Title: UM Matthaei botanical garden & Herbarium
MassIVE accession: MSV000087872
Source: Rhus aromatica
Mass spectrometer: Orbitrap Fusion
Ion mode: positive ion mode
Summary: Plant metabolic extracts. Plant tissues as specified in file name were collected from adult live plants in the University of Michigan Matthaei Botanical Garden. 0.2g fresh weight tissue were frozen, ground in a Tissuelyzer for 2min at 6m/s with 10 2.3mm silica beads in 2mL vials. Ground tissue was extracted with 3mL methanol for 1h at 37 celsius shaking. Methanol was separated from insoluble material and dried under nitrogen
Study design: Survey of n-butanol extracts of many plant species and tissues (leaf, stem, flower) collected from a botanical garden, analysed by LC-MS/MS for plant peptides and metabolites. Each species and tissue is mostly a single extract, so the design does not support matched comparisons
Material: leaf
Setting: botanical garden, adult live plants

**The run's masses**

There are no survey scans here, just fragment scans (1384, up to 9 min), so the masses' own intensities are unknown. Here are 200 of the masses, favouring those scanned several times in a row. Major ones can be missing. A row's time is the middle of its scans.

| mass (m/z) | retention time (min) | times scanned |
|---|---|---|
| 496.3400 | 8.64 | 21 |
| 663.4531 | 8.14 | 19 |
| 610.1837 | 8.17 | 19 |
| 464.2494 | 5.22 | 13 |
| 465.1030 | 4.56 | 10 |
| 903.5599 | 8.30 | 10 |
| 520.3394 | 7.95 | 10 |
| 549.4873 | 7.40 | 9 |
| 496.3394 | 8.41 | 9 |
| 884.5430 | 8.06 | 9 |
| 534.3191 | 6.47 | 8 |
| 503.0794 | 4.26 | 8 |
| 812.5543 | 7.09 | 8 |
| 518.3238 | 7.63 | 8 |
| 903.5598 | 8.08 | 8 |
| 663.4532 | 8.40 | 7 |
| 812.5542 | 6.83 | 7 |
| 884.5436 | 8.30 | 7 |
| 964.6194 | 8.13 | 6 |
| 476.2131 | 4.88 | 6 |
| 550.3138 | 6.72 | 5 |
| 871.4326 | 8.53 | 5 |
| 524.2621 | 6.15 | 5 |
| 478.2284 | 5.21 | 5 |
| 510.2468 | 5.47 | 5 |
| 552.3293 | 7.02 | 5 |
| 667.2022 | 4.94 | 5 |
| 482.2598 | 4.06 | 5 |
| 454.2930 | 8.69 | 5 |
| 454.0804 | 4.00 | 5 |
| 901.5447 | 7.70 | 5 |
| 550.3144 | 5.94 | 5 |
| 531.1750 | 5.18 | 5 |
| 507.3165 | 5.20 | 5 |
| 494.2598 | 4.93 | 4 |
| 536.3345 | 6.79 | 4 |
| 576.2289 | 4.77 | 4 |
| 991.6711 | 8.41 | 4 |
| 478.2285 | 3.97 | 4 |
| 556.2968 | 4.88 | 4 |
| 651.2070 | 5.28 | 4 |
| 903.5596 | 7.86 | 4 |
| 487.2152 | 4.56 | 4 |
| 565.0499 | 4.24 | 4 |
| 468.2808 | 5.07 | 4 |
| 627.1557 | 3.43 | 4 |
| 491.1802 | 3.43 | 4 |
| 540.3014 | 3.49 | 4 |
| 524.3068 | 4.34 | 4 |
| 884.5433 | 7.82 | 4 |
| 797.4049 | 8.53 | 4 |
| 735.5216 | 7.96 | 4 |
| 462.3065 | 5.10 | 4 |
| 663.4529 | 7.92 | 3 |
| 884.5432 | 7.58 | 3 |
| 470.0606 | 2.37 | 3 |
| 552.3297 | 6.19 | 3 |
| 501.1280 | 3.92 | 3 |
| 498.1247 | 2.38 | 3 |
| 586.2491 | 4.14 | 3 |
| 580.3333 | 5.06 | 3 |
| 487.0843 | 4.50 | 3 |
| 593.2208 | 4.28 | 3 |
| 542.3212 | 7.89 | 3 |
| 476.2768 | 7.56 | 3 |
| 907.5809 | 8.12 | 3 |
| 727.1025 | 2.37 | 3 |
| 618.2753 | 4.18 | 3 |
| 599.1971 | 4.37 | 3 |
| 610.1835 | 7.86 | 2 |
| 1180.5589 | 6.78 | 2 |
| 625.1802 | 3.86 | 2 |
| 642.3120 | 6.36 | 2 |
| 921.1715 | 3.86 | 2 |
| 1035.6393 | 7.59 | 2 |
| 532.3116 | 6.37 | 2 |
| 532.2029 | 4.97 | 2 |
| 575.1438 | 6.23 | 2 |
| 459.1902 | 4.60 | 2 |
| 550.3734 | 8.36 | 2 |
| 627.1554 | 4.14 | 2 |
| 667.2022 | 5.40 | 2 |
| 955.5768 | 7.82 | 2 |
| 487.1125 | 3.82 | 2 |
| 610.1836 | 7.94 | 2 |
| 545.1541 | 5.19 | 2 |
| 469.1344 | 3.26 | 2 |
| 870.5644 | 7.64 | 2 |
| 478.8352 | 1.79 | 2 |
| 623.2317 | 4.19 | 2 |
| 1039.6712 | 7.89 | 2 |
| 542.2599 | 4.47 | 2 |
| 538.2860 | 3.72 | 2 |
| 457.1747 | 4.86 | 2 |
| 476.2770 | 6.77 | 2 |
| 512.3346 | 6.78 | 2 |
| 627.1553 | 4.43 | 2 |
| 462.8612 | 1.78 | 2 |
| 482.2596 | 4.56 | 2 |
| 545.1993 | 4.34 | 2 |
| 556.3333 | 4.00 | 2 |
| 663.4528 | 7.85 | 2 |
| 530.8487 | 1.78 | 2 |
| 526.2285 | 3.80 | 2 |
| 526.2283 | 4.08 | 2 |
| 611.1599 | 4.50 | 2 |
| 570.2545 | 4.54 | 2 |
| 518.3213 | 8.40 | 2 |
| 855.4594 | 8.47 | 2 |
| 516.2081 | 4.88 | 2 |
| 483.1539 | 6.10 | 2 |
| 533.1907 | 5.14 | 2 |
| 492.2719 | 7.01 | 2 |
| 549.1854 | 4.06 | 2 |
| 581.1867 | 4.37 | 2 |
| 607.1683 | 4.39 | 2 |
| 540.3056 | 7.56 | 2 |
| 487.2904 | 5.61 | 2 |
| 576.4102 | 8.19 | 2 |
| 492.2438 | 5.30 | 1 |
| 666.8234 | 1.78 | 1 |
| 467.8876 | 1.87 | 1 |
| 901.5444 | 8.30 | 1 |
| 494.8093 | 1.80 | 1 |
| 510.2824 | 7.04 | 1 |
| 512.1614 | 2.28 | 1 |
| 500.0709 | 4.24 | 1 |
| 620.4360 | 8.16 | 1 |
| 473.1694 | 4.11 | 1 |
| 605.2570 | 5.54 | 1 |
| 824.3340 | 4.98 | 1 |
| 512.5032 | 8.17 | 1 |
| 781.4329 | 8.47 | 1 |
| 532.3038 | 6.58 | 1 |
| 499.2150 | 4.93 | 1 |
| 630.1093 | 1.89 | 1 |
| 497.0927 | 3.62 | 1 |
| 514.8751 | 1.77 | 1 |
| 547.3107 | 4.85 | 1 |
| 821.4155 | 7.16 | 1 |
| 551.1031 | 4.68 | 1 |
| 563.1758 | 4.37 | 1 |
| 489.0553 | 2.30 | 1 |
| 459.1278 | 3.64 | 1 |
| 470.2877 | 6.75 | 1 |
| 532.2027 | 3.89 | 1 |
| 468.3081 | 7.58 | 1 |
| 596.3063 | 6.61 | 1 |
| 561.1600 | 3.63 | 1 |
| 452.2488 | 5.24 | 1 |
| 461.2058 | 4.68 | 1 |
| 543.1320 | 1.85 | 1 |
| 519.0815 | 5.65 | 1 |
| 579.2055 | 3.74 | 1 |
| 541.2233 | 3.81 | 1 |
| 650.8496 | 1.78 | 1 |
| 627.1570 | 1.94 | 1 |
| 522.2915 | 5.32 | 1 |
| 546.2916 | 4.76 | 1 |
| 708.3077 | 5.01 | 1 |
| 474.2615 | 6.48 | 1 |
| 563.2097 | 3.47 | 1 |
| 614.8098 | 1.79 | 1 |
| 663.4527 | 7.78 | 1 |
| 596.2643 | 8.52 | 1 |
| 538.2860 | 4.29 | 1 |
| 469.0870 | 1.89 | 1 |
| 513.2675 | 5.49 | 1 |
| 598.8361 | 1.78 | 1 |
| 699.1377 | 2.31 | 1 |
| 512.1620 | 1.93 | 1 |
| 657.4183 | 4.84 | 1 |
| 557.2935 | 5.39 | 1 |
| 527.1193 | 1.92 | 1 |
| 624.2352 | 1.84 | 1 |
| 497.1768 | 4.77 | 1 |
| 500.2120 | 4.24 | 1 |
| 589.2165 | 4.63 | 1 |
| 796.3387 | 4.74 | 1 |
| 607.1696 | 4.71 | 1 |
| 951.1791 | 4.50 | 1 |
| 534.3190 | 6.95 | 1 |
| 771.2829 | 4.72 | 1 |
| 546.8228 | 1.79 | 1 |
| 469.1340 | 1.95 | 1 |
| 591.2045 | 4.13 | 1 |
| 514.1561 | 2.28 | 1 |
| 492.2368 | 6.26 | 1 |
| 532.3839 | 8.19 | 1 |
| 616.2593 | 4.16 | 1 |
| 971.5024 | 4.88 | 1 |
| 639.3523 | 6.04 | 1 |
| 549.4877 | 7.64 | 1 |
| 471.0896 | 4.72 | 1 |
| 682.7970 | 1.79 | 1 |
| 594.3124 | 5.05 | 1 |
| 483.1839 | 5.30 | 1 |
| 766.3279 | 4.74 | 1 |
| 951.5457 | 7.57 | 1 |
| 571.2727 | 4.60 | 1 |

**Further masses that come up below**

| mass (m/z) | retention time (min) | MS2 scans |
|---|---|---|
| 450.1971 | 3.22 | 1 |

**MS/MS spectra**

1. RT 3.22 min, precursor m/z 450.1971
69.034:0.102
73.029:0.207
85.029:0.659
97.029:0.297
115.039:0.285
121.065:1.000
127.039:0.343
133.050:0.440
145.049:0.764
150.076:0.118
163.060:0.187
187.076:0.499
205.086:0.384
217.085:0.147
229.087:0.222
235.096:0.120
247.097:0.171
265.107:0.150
Tentatively OCC1OC(OCCc2ccc(O)cc2)C(OC2OCC(O)C(O)C2O)C(O)C1O or a related isomer (C19H28O11, [M+NH4]+). Estimated probability 0.52. Likely class: Organooxygen compounds.
Peak formulas, by exact mass: 247.097 = C14H15O4+ | 229.087 = C14H13O3+ | 205.086 = C12H13O3+ | 187.076 = C12H11O2+ | 163.060 = C6H11O5+ | 150.076 = C5H12NO4+ | 145.049 = C6H9O4+ | 133.050 = C5H9O4+ | 127.039 = C6H7O3+ | 121.065 = C8H9O+ | 115.039 = C5H7O3+ | 97.029 = C5H5O2+ | 85.029 = C4H5O2+ | 73.029 = C3H5O2+ | 69.034 = C4H5O+
Structure candidates for C19H28O11 [M+NH4]+, most likely first: OCC1OC(OCCc2ccc(O)cc2)C(OC2OCC(O)C(O)C2O)C(O)C1O, p=0.22 | OCCc1ccc(OC2OC(COC3OCC(O)C(O)C3O)C(O)C(O)C2O)cc1, p=0.09 | Oc1ccc(CCOC2OC(COC3OCC(O)C(O)C3O)C(O)C(O)C2O)cc1, p=0.08 | Darendoside A, OCC1OC(OCCc2ccc(O)cc2)C(OC2OCC(O)(CO)C2O)C(O)C1O, p=0.03 | not listed, p=0.58

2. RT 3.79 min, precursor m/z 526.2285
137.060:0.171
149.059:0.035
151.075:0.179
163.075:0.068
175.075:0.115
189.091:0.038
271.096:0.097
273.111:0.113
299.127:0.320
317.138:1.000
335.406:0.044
Tentatively 4,7'-Epoxy-3'-methoxy-4',5,9,9'-lignanetetrol 9'-glucoside, COc1cc(C2Oc3c(O)cc(CCCO)cc3C2COC2OC(CO)C(O)C(O)C2O)ccc1O or a related isomer (C25H32O11, [M+NH4]+). Estimated probability 0.52.
Peak formulas, by exact mass: 317.138 = C18H21O5+ | 299.127 = C18H19O4+ | 271.096 = C16H15O4+ | 175.075 = C11H11O2+ | 163.075 = C10H11O2+ | 151.075 = C9H11O2+ | 137.060 = C8H9O2+
Structure candidates for C25H32O11 [M+NH4]+, most likely first: 4,7'-Epoxy-3'-methoxy-4',5,9,9'-lignanetetrol 9'-glucoside, COc1cc(C2Oc3c(O)cc(CCCO)cc3C2COC2OC(CO)C(O)C(O)C2O)ccc1O, p=0.28 | Massonianoside D, COc1cc(C2Oc3c(O)cc(CCCO)cc3C2CO)ccc1OC1OC(CO)C(O)C(O)C1O, p=0.04 | not listed, p=0.68

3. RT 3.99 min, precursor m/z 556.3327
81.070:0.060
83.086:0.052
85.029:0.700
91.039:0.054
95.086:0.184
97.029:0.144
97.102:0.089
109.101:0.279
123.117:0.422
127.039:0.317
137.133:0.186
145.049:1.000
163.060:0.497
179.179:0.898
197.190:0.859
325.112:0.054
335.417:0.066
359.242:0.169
Tentatively CC(CCC1C(C)CC(OC2OC(CO)C(O)C(O)C2O)CC1(C)C)OC1OC(CO)C(O)C(O)C1O or a related isomer (C25H46O12, [M+NH4]+). Estimated probability 0.51.
Peak formulas, by exact mass: 197.190 = C13H25O+ | 179.179 = C13H23+ | 163.060 = C6H11O5+ | 145.049 = C6H9O4+ | 137.133 = C10H17+ | 127.039 = C6H7O3+ | 123.117 = C9H15+ | 109.101 = C8H13+ | 97.102 = C7H13+ | 97.029 = C5H5O2+ | 95.086 = C7H11+ | 91.039 = C3H7O3+ | 85.029 = C4H5O2+ | 83.086 = C6H11+ | 81.070 = C6H9+

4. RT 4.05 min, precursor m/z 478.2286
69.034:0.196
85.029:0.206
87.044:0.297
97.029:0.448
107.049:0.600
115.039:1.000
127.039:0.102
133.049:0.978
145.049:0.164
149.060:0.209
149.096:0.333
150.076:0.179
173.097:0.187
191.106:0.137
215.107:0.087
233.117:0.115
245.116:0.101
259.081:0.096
C21H32O11, [M+NH4]+, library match (level 2). SMILES OC1C(COC2OCC(O)(CO)C2O)OC(OC(C)CCc2ccc(O)cc2)C(O)C1O No standard was run, so an isomer is possible.
Peak formulas, by exact mass: 233.117 = C14H17O3+ | 215.107 = C14H15O2+ | 191.106 = C12H15O2+ | 173.097 = C12H13O+ | 150.076 = C5H12NO4+ | 149.096 = C10H13O+ | 149.060 = C9H9O2+ | 145.049 = C6H9O4+ | 133.049 = C5H9O4+ | 127.039 = C6H7O3+ | 115.039 = C5H7O3+ | 107.049 = C7H7O+ | 97.029 = C5H5O2+ | 87.044 = C4H7O2+ | 85.029 = C4H5O2+ | 69.034 = C4H5O+

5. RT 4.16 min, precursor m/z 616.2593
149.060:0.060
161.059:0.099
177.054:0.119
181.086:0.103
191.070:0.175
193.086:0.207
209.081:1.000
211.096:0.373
Tentatively COc1cc(C=CCO)cc(OC)c1OC(CO)C(O)c1cc(OC)c(OC2OC(CO)C(O)C(O)C2O)c(OC)c1 or a related isomer (C28H38O14, [M+NH4]+). Estimated probability 0.52.
Peak formulas, by exact mass: 211.096 = C11H15O4+ | 209.081 = C11H13O4+ | 193.086 = C11H13O3+ | 191.070 = C11H11O3+ | 181.086 = C10H13O3+ | 177.054 = C10H9O3+ | 161.059 = C10H9O2+ | 149.060 = C9H9O2+
Structure candidates for C28H38O14 [M+NH4]+, most likely first: COc1cc(C=CCO)cc(OC)c1OC(CO)C(O)c1cc(OC)c(OC2OC(CO)C(O)C(O)C2O)c(OC)c1, p=0.11 | COc1cc(C(O)C(COC2OC(CO)C(O)C(O)C2O)Oc2c(OC)cc(C=CCO)cc2OC)cc(OC)c1O, p=0.09 | COc1cc(C(O)C(CO)Oc2c(OC)cc(C=CCOC3OC(CO)C(O)C(O)C3O)cc2OC)cc(OC)c1O, p=0.04 | COc1cc(C(O)C(COC2C(O)OC(CO)C(O)C2O)Oc2c(OC)cc(C=CCO)cc2OC)cc(OC)c1O, p=0.03 | not listed, p=0.73

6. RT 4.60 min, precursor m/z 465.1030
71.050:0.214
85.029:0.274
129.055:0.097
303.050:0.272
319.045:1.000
Putatively Myricitrin (C21H20O12, [M+H]+): CC1OC(Oc2c(-c3cc(O)c(O)c(O)c3)oc3cc(O)cc(O)c3c2=O)C(O)C(O)C1O A positional isomer or stereoisomer could give the same spectrum.
Peak formulas, by exact mass: 319.045 = C15H11O8+ | 303.050 = C15H11O7+ | 129.055 = C6H9O3+ | 85.029 = C4H5O2+ | 71.050 = C4H7O+

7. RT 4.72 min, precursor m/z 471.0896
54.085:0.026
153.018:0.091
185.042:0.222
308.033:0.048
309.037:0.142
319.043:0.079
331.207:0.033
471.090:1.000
Tentatively Kaempferol-3-O-glucoside, O=c1c(OC2OC(CO)C(O)C(O)C2O)c(-c2ccc(O)cc2)oc2cc(O)cc(O)c12 or a related isomer (C21H20O11, [M+Na]+). Estimated probability 0.53.
Peak formulas, by exact mass: 471.090 = C21H20NaO11+ precursor | 319.043 = C13H12NaO8+ | 309.037 = C15H10NaO6+ | 185.042 = C6H10NaO5+ | 153.018 = C7H5O4+

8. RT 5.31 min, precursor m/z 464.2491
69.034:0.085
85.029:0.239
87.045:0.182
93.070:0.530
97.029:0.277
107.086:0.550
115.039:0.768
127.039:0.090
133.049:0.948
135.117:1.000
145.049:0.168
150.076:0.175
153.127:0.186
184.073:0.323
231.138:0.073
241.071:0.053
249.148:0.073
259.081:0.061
Level 2: C21H34O10 | [M+NH4]+ | C1(OCC2=CCC3CC2C3(C)C)OC(COC2OCC(O)(CO)C2O)C(O)C(O)C1O Regioisomers cannot be ruled out by MS2.
Peak formulas, by exact mass: 249.148 = C15H21O3+ | 241.071 = C11H13O6+ | 153.127 = C10H17O+ | 150.076 = C5H12NO4+ | 145.049 = C6H9O4+ | 135.117 = C10H15+ | 133.049 = C5H9O4+ | 127.039 = C6H7O3+ | 115.039 = C5H7O3+ | 107.086 = C8H11+ | 97.029 = C5H5O2+ | 93.070 = C7H9+ | 87.045 = C4H7O2+ | 85.029 = C4H5O2+ | 69.034 = C4H5O+

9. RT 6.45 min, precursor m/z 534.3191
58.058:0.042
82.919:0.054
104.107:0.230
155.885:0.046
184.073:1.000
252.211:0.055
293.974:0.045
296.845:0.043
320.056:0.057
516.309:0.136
Probably PC 18:2, C26H48NO8P, as [M+H]+. Estimated probability 0.89.
Peak formulas, by exact mass: 516.309 = C26H47NO7P+ (H2O lost) | 184.073 = C5H15NO4P+ | 104.107 = C5H14NO+

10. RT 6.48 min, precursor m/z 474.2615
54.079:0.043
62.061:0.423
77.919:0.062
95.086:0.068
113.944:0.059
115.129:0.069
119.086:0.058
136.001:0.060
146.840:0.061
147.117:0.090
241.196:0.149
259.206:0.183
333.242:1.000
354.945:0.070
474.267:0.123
Fragments are those of a lysophosphatidylethanolamine. Mass fits LPE 18:4, C23H40NO7P, as [M+H]+.
Peak formulas, by exact mass: 474.267 = C23H41NO7P+ precursor | 333.242 = C21H33O3+ | 259.206 = C18H27O+ | 241.196 = C18H25+ | 147.117 = C11H15+ | 119.086 = C9H11+ | 95.086 = C7H11+ | 62.061 = C2H8NO+

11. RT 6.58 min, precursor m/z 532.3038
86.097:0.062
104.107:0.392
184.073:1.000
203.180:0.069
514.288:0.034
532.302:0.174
Probably PC 18:3, C26H46NO8P, as [M+H]+. Estimated probability 0.74.
Peak formulas, by exact mass: 532.302 = C26H47NO8P+ precursor | 203.180 = C15H23+ | 184.073 = C5H15NO4P+ | 104.107 = C5H14NO+ | 86.097 = C5H12N+

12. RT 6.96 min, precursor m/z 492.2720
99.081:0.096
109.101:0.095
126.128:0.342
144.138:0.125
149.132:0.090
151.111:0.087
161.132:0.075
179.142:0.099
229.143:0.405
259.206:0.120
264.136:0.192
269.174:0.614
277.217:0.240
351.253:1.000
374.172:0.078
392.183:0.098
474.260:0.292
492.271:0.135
A weak lead: LPE 18:3;O, C23H42NO8P, [M+H]+. Estimated probability 0.69.
Peak formulas, by exact mass: 492.271 = C23H43NO8P+ precursor | 392.183 = C17H31NO7P+ | 351.253 = C21H35O4+ | 277.217 = C18H29O2+ | 264.136 = C11H23NO4P+ | 259.206 = C18H27O+ | 229.143 = C12H21O4+ | 149.132 = C11H17+ | 144.138 = C8H18NO+ | 126.128 = C8H16N+ | 109.101 = C8H13+ | 99.081 = C6H11O+

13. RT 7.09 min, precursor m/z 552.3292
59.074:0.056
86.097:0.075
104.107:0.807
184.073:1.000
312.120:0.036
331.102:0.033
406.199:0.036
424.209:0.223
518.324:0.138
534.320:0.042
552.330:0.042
A weak lead: LPC 18:2;O2, C26H50NO9P, [M+H]+. Estimated probability 0.91.
Peak formulas, by exact mass: 552.330 = C26H51NO9P+ precursor | 534.320 = C26H49NO8P+ (H2O lost) | 184.073 = C5H15NO4P+ | 104.107 = C5H14NO+ | 86.097 = C5H12N+

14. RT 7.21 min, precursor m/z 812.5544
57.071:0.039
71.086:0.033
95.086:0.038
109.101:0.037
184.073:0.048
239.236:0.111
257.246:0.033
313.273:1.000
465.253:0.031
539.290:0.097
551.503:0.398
sulfoquinovosyldiacylglycerol; SQDG 16:0_16:0; C41H78O12S; [M+NH4]+. The spectrum gives chain length, not branching or attachment site.
Peak formulas, by exact mass: 551.503 = C35H67O4+ | 539.290 = C25H47O10S+

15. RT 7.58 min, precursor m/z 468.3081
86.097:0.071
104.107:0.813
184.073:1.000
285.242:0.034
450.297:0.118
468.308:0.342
Fragments are those of a lysophosphatidylcholine. Mass fits LPC 14:0, C22H46NO7P, as [M+H]+.
Peak formulas, by exact mass: 468.308 = C22H47NO7P+ precursor | 184.073 = C5H15NO4P+ | 104.107 = C5H14NO+ | 86.097 = C5H12N+

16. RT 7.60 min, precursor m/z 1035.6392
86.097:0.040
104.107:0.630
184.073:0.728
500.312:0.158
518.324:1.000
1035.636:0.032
Probably LPC 18:3, C26H48NO7P, as [2M+H]+. This ion alone may not settle the call. Estimated probability 0.81.
Peak formulas, by exact mass: 1035.636 = C52H97N2O14P2+ precursor | 184.073 = C5H15NO4P+ | 104.107 = C5H14NO+

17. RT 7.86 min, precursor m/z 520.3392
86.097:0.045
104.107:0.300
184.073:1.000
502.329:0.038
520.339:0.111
[M+H]+ of LPC 18:2, C26H50NO7P (rule-based lipid annotation). Double-bond position and branching are not determined.
Peak formulas, by exact mass: 520.339 = C26H51NO7P+ precursor | 184.073 = C5H15NO4P+ | 104.107 = C5H14NO+ | 86.097 = C5H12N+

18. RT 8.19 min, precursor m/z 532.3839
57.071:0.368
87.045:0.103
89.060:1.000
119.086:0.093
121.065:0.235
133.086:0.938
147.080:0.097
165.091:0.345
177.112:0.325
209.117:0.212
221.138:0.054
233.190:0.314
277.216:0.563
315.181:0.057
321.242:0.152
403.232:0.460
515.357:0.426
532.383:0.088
Likely CC(C)(C)CC(C)(C)c1ccc(OCCOCCOCCOCCOCCOCCOCCO)cc1 (C28H50O8, [M+NH4]+). Estimated probability 0.79. Likely class: Benzene and substituted derivatives.
Peak formulas, by exact mass: 532.383 = C28H54NO8+ precursor | 515.357 = C28H51O8+ (NH3 lost) | 315.181 = C16H27O6+ | 277.216 = C18H29O2+ from *CCOCCOc1ccc(C(C)(C)CC(C)(C)C)cc1 | 233.190 = C16H25O+ from *CCOc1ccc(C(C)(C)CC(C)(C)C)cc1 | 209.117 = C12H17O3+ | 165.091 = C10H13O2+ | 147.080 = C10H11O+ | 121.065 = C8H9O+ | 119.086 = C9H11+ | 87.045 = C4H7O2+ | 57.071 = C4H9+ from *C(C)(C)C
Structure candidates for C28H50O8 [M+NH4]+, most likely first: CC(C)(C)CC(C)(C)c1ccc(OCCOCCOCCOCCOCCOCCOCCO)cc1, p=0.79 | not listed, p=0.21

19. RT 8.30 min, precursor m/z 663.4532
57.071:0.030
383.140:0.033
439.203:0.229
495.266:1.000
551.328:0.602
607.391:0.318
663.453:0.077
[M+H]+ of Tris(2,4-di-tert-butylphenyl)phosphate (C42H63O4P); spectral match. CC(C)(C)c1ccc(OP(=O)(Oc2ccc(C(C)(C)C)cc2C(C)(C)C)Oc2ccc(C(C)(C)C)cc2C(C)(C)C)c(C(C)(C)C)c1 Regioisomers cannot be ruled out by MS2.
Peak formulas, by exact mass: 663.453 = C42H64O4P+ precursor | 607.391 = C38H56O4P+ (C4H8 lost) | 551.328 = C34H48O4P+ | 495.266 = C30H40O4P+ | 439.203 = C26H32O4P+

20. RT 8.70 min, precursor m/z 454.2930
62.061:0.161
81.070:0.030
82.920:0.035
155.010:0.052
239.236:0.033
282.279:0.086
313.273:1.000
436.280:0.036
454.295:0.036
lysophosphatidylethanolamine; LPE 16:0; C21H44NO7P; [M+H]+. The spectrum gives chain length, not branching or attachment site.
Peak formulas, by exact mass: 454.295 = C21H45NO7P+ precursor | 282.279 = C18H36NO+ | 155.010 = C3H8O5P+ | 62.061 = C2H8NO+

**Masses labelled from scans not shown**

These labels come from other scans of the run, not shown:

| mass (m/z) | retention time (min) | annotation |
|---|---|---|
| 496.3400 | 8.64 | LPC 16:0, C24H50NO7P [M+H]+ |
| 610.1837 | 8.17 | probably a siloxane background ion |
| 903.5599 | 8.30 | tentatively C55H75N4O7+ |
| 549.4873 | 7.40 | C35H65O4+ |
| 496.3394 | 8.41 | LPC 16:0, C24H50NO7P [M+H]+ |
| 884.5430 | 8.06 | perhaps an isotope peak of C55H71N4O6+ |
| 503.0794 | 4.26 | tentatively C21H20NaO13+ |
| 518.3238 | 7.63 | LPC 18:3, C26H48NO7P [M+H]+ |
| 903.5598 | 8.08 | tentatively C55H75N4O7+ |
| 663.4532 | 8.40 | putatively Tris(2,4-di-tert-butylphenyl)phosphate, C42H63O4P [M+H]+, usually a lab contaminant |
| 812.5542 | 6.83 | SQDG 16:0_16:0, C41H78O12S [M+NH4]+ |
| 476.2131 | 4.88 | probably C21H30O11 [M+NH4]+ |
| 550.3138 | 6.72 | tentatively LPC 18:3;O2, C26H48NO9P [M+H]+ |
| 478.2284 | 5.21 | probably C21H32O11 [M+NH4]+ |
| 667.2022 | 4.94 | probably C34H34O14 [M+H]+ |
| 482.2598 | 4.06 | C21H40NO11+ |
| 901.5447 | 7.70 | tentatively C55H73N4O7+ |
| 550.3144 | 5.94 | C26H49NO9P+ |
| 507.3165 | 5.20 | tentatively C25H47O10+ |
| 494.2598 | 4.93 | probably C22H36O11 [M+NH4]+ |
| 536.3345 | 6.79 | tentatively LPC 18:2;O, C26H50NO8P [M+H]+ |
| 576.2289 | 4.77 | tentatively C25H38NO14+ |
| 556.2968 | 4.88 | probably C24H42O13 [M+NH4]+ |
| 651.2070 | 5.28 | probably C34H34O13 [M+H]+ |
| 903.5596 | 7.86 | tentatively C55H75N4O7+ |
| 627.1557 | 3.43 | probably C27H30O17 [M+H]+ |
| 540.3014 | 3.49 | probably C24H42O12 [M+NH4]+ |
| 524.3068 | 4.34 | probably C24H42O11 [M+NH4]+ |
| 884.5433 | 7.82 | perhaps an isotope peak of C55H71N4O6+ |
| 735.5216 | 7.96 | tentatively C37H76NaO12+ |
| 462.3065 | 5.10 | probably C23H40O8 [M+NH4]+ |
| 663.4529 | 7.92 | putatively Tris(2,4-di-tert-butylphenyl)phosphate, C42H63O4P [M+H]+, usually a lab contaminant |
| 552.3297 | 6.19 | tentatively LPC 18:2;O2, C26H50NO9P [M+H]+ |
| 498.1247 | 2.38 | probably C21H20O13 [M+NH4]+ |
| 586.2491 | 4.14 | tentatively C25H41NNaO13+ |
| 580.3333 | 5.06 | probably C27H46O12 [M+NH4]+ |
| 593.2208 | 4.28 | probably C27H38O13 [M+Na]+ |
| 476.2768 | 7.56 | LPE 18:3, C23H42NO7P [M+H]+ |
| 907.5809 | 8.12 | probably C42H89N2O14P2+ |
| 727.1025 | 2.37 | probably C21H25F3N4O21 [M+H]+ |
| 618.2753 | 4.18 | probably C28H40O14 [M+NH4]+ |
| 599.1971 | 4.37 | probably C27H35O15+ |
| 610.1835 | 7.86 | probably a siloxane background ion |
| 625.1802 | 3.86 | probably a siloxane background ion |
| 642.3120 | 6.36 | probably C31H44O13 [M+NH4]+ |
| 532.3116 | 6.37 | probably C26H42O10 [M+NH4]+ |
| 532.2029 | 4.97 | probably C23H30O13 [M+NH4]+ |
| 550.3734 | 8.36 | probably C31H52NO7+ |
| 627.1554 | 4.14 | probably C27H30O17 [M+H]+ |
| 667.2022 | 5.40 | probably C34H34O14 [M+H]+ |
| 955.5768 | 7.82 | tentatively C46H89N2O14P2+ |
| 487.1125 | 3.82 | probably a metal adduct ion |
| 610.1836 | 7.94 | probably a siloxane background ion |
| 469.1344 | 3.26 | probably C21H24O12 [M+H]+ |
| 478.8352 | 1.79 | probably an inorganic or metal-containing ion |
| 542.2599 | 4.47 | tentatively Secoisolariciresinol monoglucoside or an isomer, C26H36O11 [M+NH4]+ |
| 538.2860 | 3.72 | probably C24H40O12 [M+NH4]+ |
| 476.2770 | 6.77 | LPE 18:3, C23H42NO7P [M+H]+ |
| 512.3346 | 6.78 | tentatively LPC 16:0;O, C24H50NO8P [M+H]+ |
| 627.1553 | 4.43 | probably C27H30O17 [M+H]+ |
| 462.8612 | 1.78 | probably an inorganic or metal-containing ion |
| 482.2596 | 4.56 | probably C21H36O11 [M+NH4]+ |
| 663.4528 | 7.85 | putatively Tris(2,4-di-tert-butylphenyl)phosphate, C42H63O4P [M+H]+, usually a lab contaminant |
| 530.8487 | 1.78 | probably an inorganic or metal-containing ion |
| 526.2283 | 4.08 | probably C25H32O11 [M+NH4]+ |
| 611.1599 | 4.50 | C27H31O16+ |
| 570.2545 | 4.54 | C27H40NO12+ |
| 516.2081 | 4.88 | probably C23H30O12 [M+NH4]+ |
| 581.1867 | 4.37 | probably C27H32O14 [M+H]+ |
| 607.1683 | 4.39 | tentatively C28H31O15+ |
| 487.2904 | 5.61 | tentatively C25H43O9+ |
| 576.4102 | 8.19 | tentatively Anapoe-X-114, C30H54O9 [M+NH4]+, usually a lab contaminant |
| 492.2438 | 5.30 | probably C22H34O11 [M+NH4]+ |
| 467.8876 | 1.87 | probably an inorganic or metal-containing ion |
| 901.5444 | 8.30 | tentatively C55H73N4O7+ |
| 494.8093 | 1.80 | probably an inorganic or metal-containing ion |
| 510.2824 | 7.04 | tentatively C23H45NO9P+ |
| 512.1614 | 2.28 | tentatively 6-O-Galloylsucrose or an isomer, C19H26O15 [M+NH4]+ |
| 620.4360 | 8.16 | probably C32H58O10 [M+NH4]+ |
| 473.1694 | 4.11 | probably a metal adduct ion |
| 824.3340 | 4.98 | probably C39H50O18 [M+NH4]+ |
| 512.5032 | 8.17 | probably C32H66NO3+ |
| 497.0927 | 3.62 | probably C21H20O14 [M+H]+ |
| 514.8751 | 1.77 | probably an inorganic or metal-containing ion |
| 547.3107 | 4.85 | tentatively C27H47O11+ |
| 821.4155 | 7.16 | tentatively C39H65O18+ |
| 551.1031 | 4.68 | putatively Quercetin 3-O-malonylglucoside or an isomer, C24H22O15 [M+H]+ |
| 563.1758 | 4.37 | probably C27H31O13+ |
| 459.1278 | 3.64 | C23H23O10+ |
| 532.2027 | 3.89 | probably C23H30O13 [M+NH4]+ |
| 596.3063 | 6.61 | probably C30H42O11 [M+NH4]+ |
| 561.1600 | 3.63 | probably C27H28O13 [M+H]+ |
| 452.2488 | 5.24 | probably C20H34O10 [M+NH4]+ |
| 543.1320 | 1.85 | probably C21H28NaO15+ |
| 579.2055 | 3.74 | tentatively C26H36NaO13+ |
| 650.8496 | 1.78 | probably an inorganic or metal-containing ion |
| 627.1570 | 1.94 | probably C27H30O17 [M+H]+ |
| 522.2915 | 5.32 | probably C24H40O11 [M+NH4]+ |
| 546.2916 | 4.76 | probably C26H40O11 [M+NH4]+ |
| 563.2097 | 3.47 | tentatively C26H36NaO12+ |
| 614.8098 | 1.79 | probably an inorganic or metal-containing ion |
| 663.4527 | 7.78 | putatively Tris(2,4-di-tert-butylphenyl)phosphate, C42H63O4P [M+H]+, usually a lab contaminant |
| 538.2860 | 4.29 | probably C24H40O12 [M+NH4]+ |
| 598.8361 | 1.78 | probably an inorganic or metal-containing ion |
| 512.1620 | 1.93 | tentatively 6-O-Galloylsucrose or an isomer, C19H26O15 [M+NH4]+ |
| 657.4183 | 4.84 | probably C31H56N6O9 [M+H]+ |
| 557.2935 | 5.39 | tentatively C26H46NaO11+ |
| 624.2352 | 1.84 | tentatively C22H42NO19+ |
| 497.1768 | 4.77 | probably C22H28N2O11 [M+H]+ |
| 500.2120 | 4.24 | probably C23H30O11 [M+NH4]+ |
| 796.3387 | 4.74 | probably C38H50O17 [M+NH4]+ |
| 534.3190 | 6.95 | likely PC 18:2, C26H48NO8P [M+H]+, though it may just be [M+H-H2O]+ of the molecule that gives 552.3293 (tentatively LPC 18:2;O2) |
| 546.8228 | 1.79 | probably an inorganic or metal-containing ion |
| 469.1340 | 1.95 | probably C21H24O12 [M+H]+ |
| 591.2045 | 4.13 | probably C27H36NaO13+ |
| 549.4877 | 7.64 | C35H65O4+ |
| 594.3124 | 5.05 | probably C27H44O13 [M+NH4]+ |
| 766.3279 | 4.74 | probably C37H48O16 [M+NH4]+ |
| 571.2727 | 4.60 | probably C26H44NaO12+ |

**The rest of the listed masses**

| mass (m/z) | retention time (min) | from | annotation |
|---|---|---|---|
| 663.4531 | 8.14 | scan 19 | putatively Tris(2,4-di-tert-butylphenyl)phosphate, C42H63O4P [M+H]+, usually a lab contaminant |
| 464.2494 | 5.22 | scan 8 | putatively CC1(C)C2CC=C(COC3OC(COC4OCC(O)(CO)C4O)C(O)C(O)C3O)C1C2 or an isomer, C21H34O10 [M+NH4]+ |
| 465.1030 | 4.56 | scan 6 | putatively Myricitrin or an isomer, C21H20O12 [M+H]+ |
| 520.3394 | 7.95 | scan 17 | LPC 18:2, C26H50NO7P [M+H]+ |
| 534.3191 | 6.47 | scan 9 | likely PC 18:2, C26H48NO8P [M+H]+ |
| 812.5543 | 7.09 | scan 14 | SQDG 16:0_16:0, C41H78O12S [M+NH4]+ |
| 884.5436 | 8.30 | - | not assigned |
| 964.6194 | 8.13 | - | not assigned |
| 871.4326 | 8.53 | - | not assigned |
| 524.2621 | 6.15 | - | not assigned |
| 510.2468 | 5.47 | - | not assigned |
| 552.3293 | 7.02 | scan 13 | tentatively LPC 18:2;O2, C26H50NO9P [M+H]+ |
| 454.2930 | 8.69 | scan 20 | LPE 16:0, C21H44NO7P [M+H]+ |
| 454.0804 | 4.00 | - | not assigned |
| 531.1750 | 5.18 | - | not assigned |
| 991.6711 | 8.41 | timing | probably [2M+H]+ of the molecule that gives 496.3394 (LPC 16:0) |
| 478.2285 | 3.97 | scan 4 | putatively CC(CCc1ccc(O)cc1)OC1OC(COC2OCC(O)(CO)C2O)C(O)C(O)C1O or an isomer, C21H32O11 [M+NH4]+ |
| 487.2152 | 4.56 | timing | probably [M+Na]+ of the molecule that gives 482.2596 (C21H36O11) |
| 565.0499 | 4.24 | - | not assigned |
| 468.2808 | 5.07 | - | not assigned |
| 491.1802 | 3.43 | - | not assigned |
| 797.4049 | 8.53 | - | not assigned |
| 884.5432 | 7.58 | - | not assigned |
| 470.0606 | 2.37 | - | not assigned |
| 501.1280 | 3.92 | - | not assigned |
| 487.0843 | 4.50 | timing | probably [M+Na]+ of the molecule that gives 465.1030 (putatively Myricitrin or an isomer) |
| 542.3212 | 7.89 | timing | probably [M+Na]+ of the molecule that gives 520.3394 (LPC 18:2) |
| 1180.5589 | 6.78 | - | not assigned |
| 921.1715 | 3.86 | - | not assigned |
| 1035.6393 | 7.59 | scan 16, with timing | probably [2M+H]+ of the molecule that gives 518.3238 (LPC 18:3) |
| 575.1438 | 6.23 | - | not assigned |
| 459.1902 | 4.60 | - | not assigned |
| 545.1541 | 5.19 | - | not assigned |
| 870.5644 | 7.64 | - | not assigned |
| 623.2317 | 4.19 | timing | probably [M+Na]+ of the molecule that gives 618.2753 (C28H40O14) |
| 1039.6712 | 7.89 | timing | probably [2M+H]+ of the molecule that gives 520.3394 (LPC 18:2) |
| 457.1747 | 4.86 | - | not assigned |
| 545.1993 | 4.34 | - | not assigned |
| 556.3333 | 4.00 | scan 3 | tentatively CC(CCC1C(C)CC(OC2OC(CO)C(O)C(O)C2O)CC1(C)C)OC1OC(CO)C(O)C(O)C1O or an isomer, C25H46O12 [M+NH4]+ |
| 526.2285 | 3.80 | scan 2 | tentatively 4,7'-Epoxy-3'-methoxy-4',5,9,9'-lignanetetrol 9'-glucoside or an isomer, C25H32O11 [M+NH4]+ |
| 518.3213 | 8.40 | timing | probably [M+Na]+ of the molecule that gives 496.3394 (LPC 16:0) |
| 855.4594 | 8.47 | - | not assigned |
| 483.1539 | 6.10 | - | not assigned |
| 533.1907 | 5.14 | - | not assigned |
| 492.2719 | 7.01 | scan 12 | tentatively LPE 18:3;O, C23H42NO8P [M+H]+ |
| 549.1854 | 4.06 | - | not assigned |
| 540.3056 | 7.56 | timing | probably [M+Na]+ of the molecule that gives 518.3238 (LPC 18:3) |
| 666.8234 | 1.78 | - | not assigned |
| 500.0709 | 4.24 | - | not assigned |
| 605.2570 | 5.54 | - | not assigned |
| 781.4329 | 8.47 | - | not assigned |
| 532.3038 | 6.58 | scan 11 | likely PC 18:3, C26H46NO8P [M+H]+ |
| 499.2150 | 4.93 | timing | probably [M+Na]+ of the molecule that gives 494.2598 (C22H36O11) |
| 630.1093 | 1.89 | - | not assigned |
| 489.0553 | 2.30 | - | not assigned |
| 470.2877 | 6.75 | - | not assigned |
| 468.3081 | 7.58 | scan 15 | LPC 14:0, C22H46NO7P [M+H]+ |
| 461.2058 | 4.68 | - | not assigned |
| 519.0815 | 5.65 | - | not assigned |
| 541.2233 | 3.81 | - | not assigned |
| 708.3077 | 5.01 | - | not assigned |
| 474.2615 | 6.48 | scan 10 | LPE 18:4, C23H40NO7P [M+H]+ |
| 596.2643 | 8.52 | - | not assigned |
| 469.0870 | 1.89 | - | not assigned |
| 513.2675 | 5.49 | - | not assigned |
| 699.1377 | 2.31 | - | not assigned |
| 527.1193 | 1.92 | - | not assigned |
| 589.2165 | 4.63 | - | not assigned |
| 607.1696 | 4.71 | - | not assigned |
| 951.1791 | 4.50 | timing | probably [2M+Na]+ of the molecule that gives 465.1030 (putatively Myricitrin or an isomer) |
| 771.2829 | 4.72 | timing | probably [M+Na]+ of the molecule that gives 766.3279 (C37H48O16) |
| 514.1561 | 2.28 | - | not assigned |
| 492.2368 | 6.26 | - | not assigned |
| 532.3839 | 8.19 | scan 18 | likely CC(C)(C)CC(C)(C)c1ccc(OCCOCCOCCOCCOCCOCCOCCO)cc1, C28H50O8 [M+NH4]+, usually a lab contaminant |
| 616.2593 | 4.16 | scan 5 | tentatively COc1cc(C=CCO)cc(OC)c1OC(CO)C(O)c1cc(OC)c(OC2OC(CO)C(O)C(O)C2O)c(OC)c1 or an isomer, C28H38O14 [M+NH4]+ |
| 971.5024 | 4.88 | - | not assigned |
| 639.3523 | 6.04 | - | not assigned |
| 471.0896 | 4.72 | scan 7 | tentatively Kaempferol-3-O-glucoside or an isomer, C21H20O11 [M+Na]+ |
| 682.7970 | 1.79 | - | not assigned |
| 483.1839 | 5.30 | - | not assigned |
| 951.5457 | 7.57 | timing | probably [2M+H]+ of the molecule that gives 476.2768 (LPE 18:3) |
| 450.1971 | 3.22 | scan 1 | tentatively OCC1OC(OCCc2ccc(O)cc2)C(OC2OCC(O)C(O)C2O)C(O)C1O or an isomer, C19H28O11 [M+NH4]+ |

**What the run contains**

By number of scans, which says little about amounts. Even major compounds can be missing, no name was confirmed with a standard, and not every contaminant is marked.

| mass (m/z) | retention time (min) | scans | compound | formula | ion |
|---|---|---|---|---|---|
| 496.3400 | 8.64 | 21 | LPC 16:0 | C24H50NO7P | [M+H]+ |
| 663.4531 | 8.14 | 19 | putatively Tris(2,4-di-tert-butylphenyl)phosphate, usually a lab contaminant | C42H63O4P | [M+H]+ |
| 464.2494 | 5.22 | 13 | putatively CC1(C)C2CC=C(COC3OC(COC4OCC(O)(CO)C4O)C(O)C(O)C3O)C1C2 or an isomer | C21H34O10 | [M+NH4]+ |
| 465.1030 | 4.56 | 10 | putatively Myricitrin or an isomer | C21H20O12 | [M+H]+ |
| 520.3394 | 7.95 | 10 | LPC 18:2 | C26H50NO7P | [M+H]+ |
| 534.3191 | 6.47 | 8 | likely PC 18:2 | C26H48NO8P | [M+H]+ |
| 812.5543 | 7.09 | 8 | SQDG 16:0_16:0 | C41H78O12S | [M+NH4]+ |
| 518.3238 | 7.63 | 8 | LPC 18:3 | C26H48NO7P | [M+H]+ |
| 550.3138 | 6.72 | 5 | tentatively LPC 18:3;O2 | C26H48NO9P | [M+H]+ |
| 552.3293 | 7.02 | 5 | tentatively LPC 18:2;O2 | C26H50NO9P | [M+H]+ |
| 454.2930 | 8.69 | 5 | LPE 16:0 | C21H44NO7P | [M+H]+ |
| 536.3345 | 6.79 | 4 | tentatively LPC 18:2;O | C26H50NO8P | [M+H]+ |
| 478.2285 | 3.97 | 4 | putatively CC(CCc1ccc(O)cc1)OC1OC(COC2OCC(O)(CO)C2O)C(O)C(O)C1O or an isomer | C21H32O11 | [M+NH4]+ |
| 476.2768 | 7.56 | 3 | LPE 18:3 | C23H42NO7P | [M+H]+ |
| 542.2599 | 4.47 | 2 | tentatively Secoisolariciresinol monoglucoside or an isomer | C26H36O11 | [M+NH4]+ |
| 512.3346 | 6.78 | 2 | tentatively LPC 16:0;O | C24H50NO8P | [M+H]+ |
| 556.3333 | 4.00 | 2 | tentatively CC(CCC1C(C)CC(OC2OC(CO)C(O)C(O)C2O)CC1(C)C)OC1OC(CO)C(O)C(O)C1O or an isomer | C25H46O12 | [M+NH4]+ |
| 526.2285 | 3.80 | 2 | tentatively 4,7'-Epoxy-3'-methoxy-4',5,9,9'-lignanetetrol 9'-glucoside or an isomer | C25H32O11 | [M+NH4]+ |
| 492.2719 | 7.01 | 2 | tentatively LPE 18:3;O | C23H42NO8P | [M+H]+ |
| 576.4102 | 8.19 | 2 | tentatively Anapoe-X-114, usually a lab contaminant | C30H54O9 | [M+NH4]+ |
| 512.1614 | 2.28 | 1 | tentatively 6-O-Galloylsucrose or an isomer | C19H26O15 | [M+NH4]+ |
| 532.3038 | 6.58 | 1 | likely PC 18:3 | C26H46NO8P | [M+H]+ |
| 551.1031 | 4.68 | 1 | putatively Quercetin 3-O-malonylglucoside or an isomer | C24H22O15 | [M+H]+ |
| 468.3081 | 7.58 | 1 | LPC 14:0 | C22H46NO7P | [M+H]+ |
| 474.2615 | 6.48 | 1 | LPE 18:4 | C23H40NO7P | [M+H]+ |
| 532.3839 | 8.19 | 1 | likely CC(C)(C)CC(C)(C)c1ccc(OCCOCCOCCOCCOCCOCCOCCO)cc1, usually a lab contaminant | C28H50O8 | [M+NH4]+ |
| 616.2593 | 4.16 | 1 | tentatively COc1cc(C=CCO)cc(OC)c1OC(CO)C(O)c1cc(OC)c(OC2OC(CO)C(O)C(O)C2O)c(OC)c1 or an isomer | C28H38O14 | [M+NH4]+ |
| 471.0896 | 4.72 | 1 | tentatively Kaempferol-3-O-glucoside or an isomer | C21H20O11 | [M+Na]+ |
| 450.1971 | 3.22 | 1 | tentatively OCC1OC(OCCc2ccc(O)cc2)C(OC2OCC(O)C(O)C2O)C(O)C1O or an isomer | C19H28O11 | [M+NH4]+ |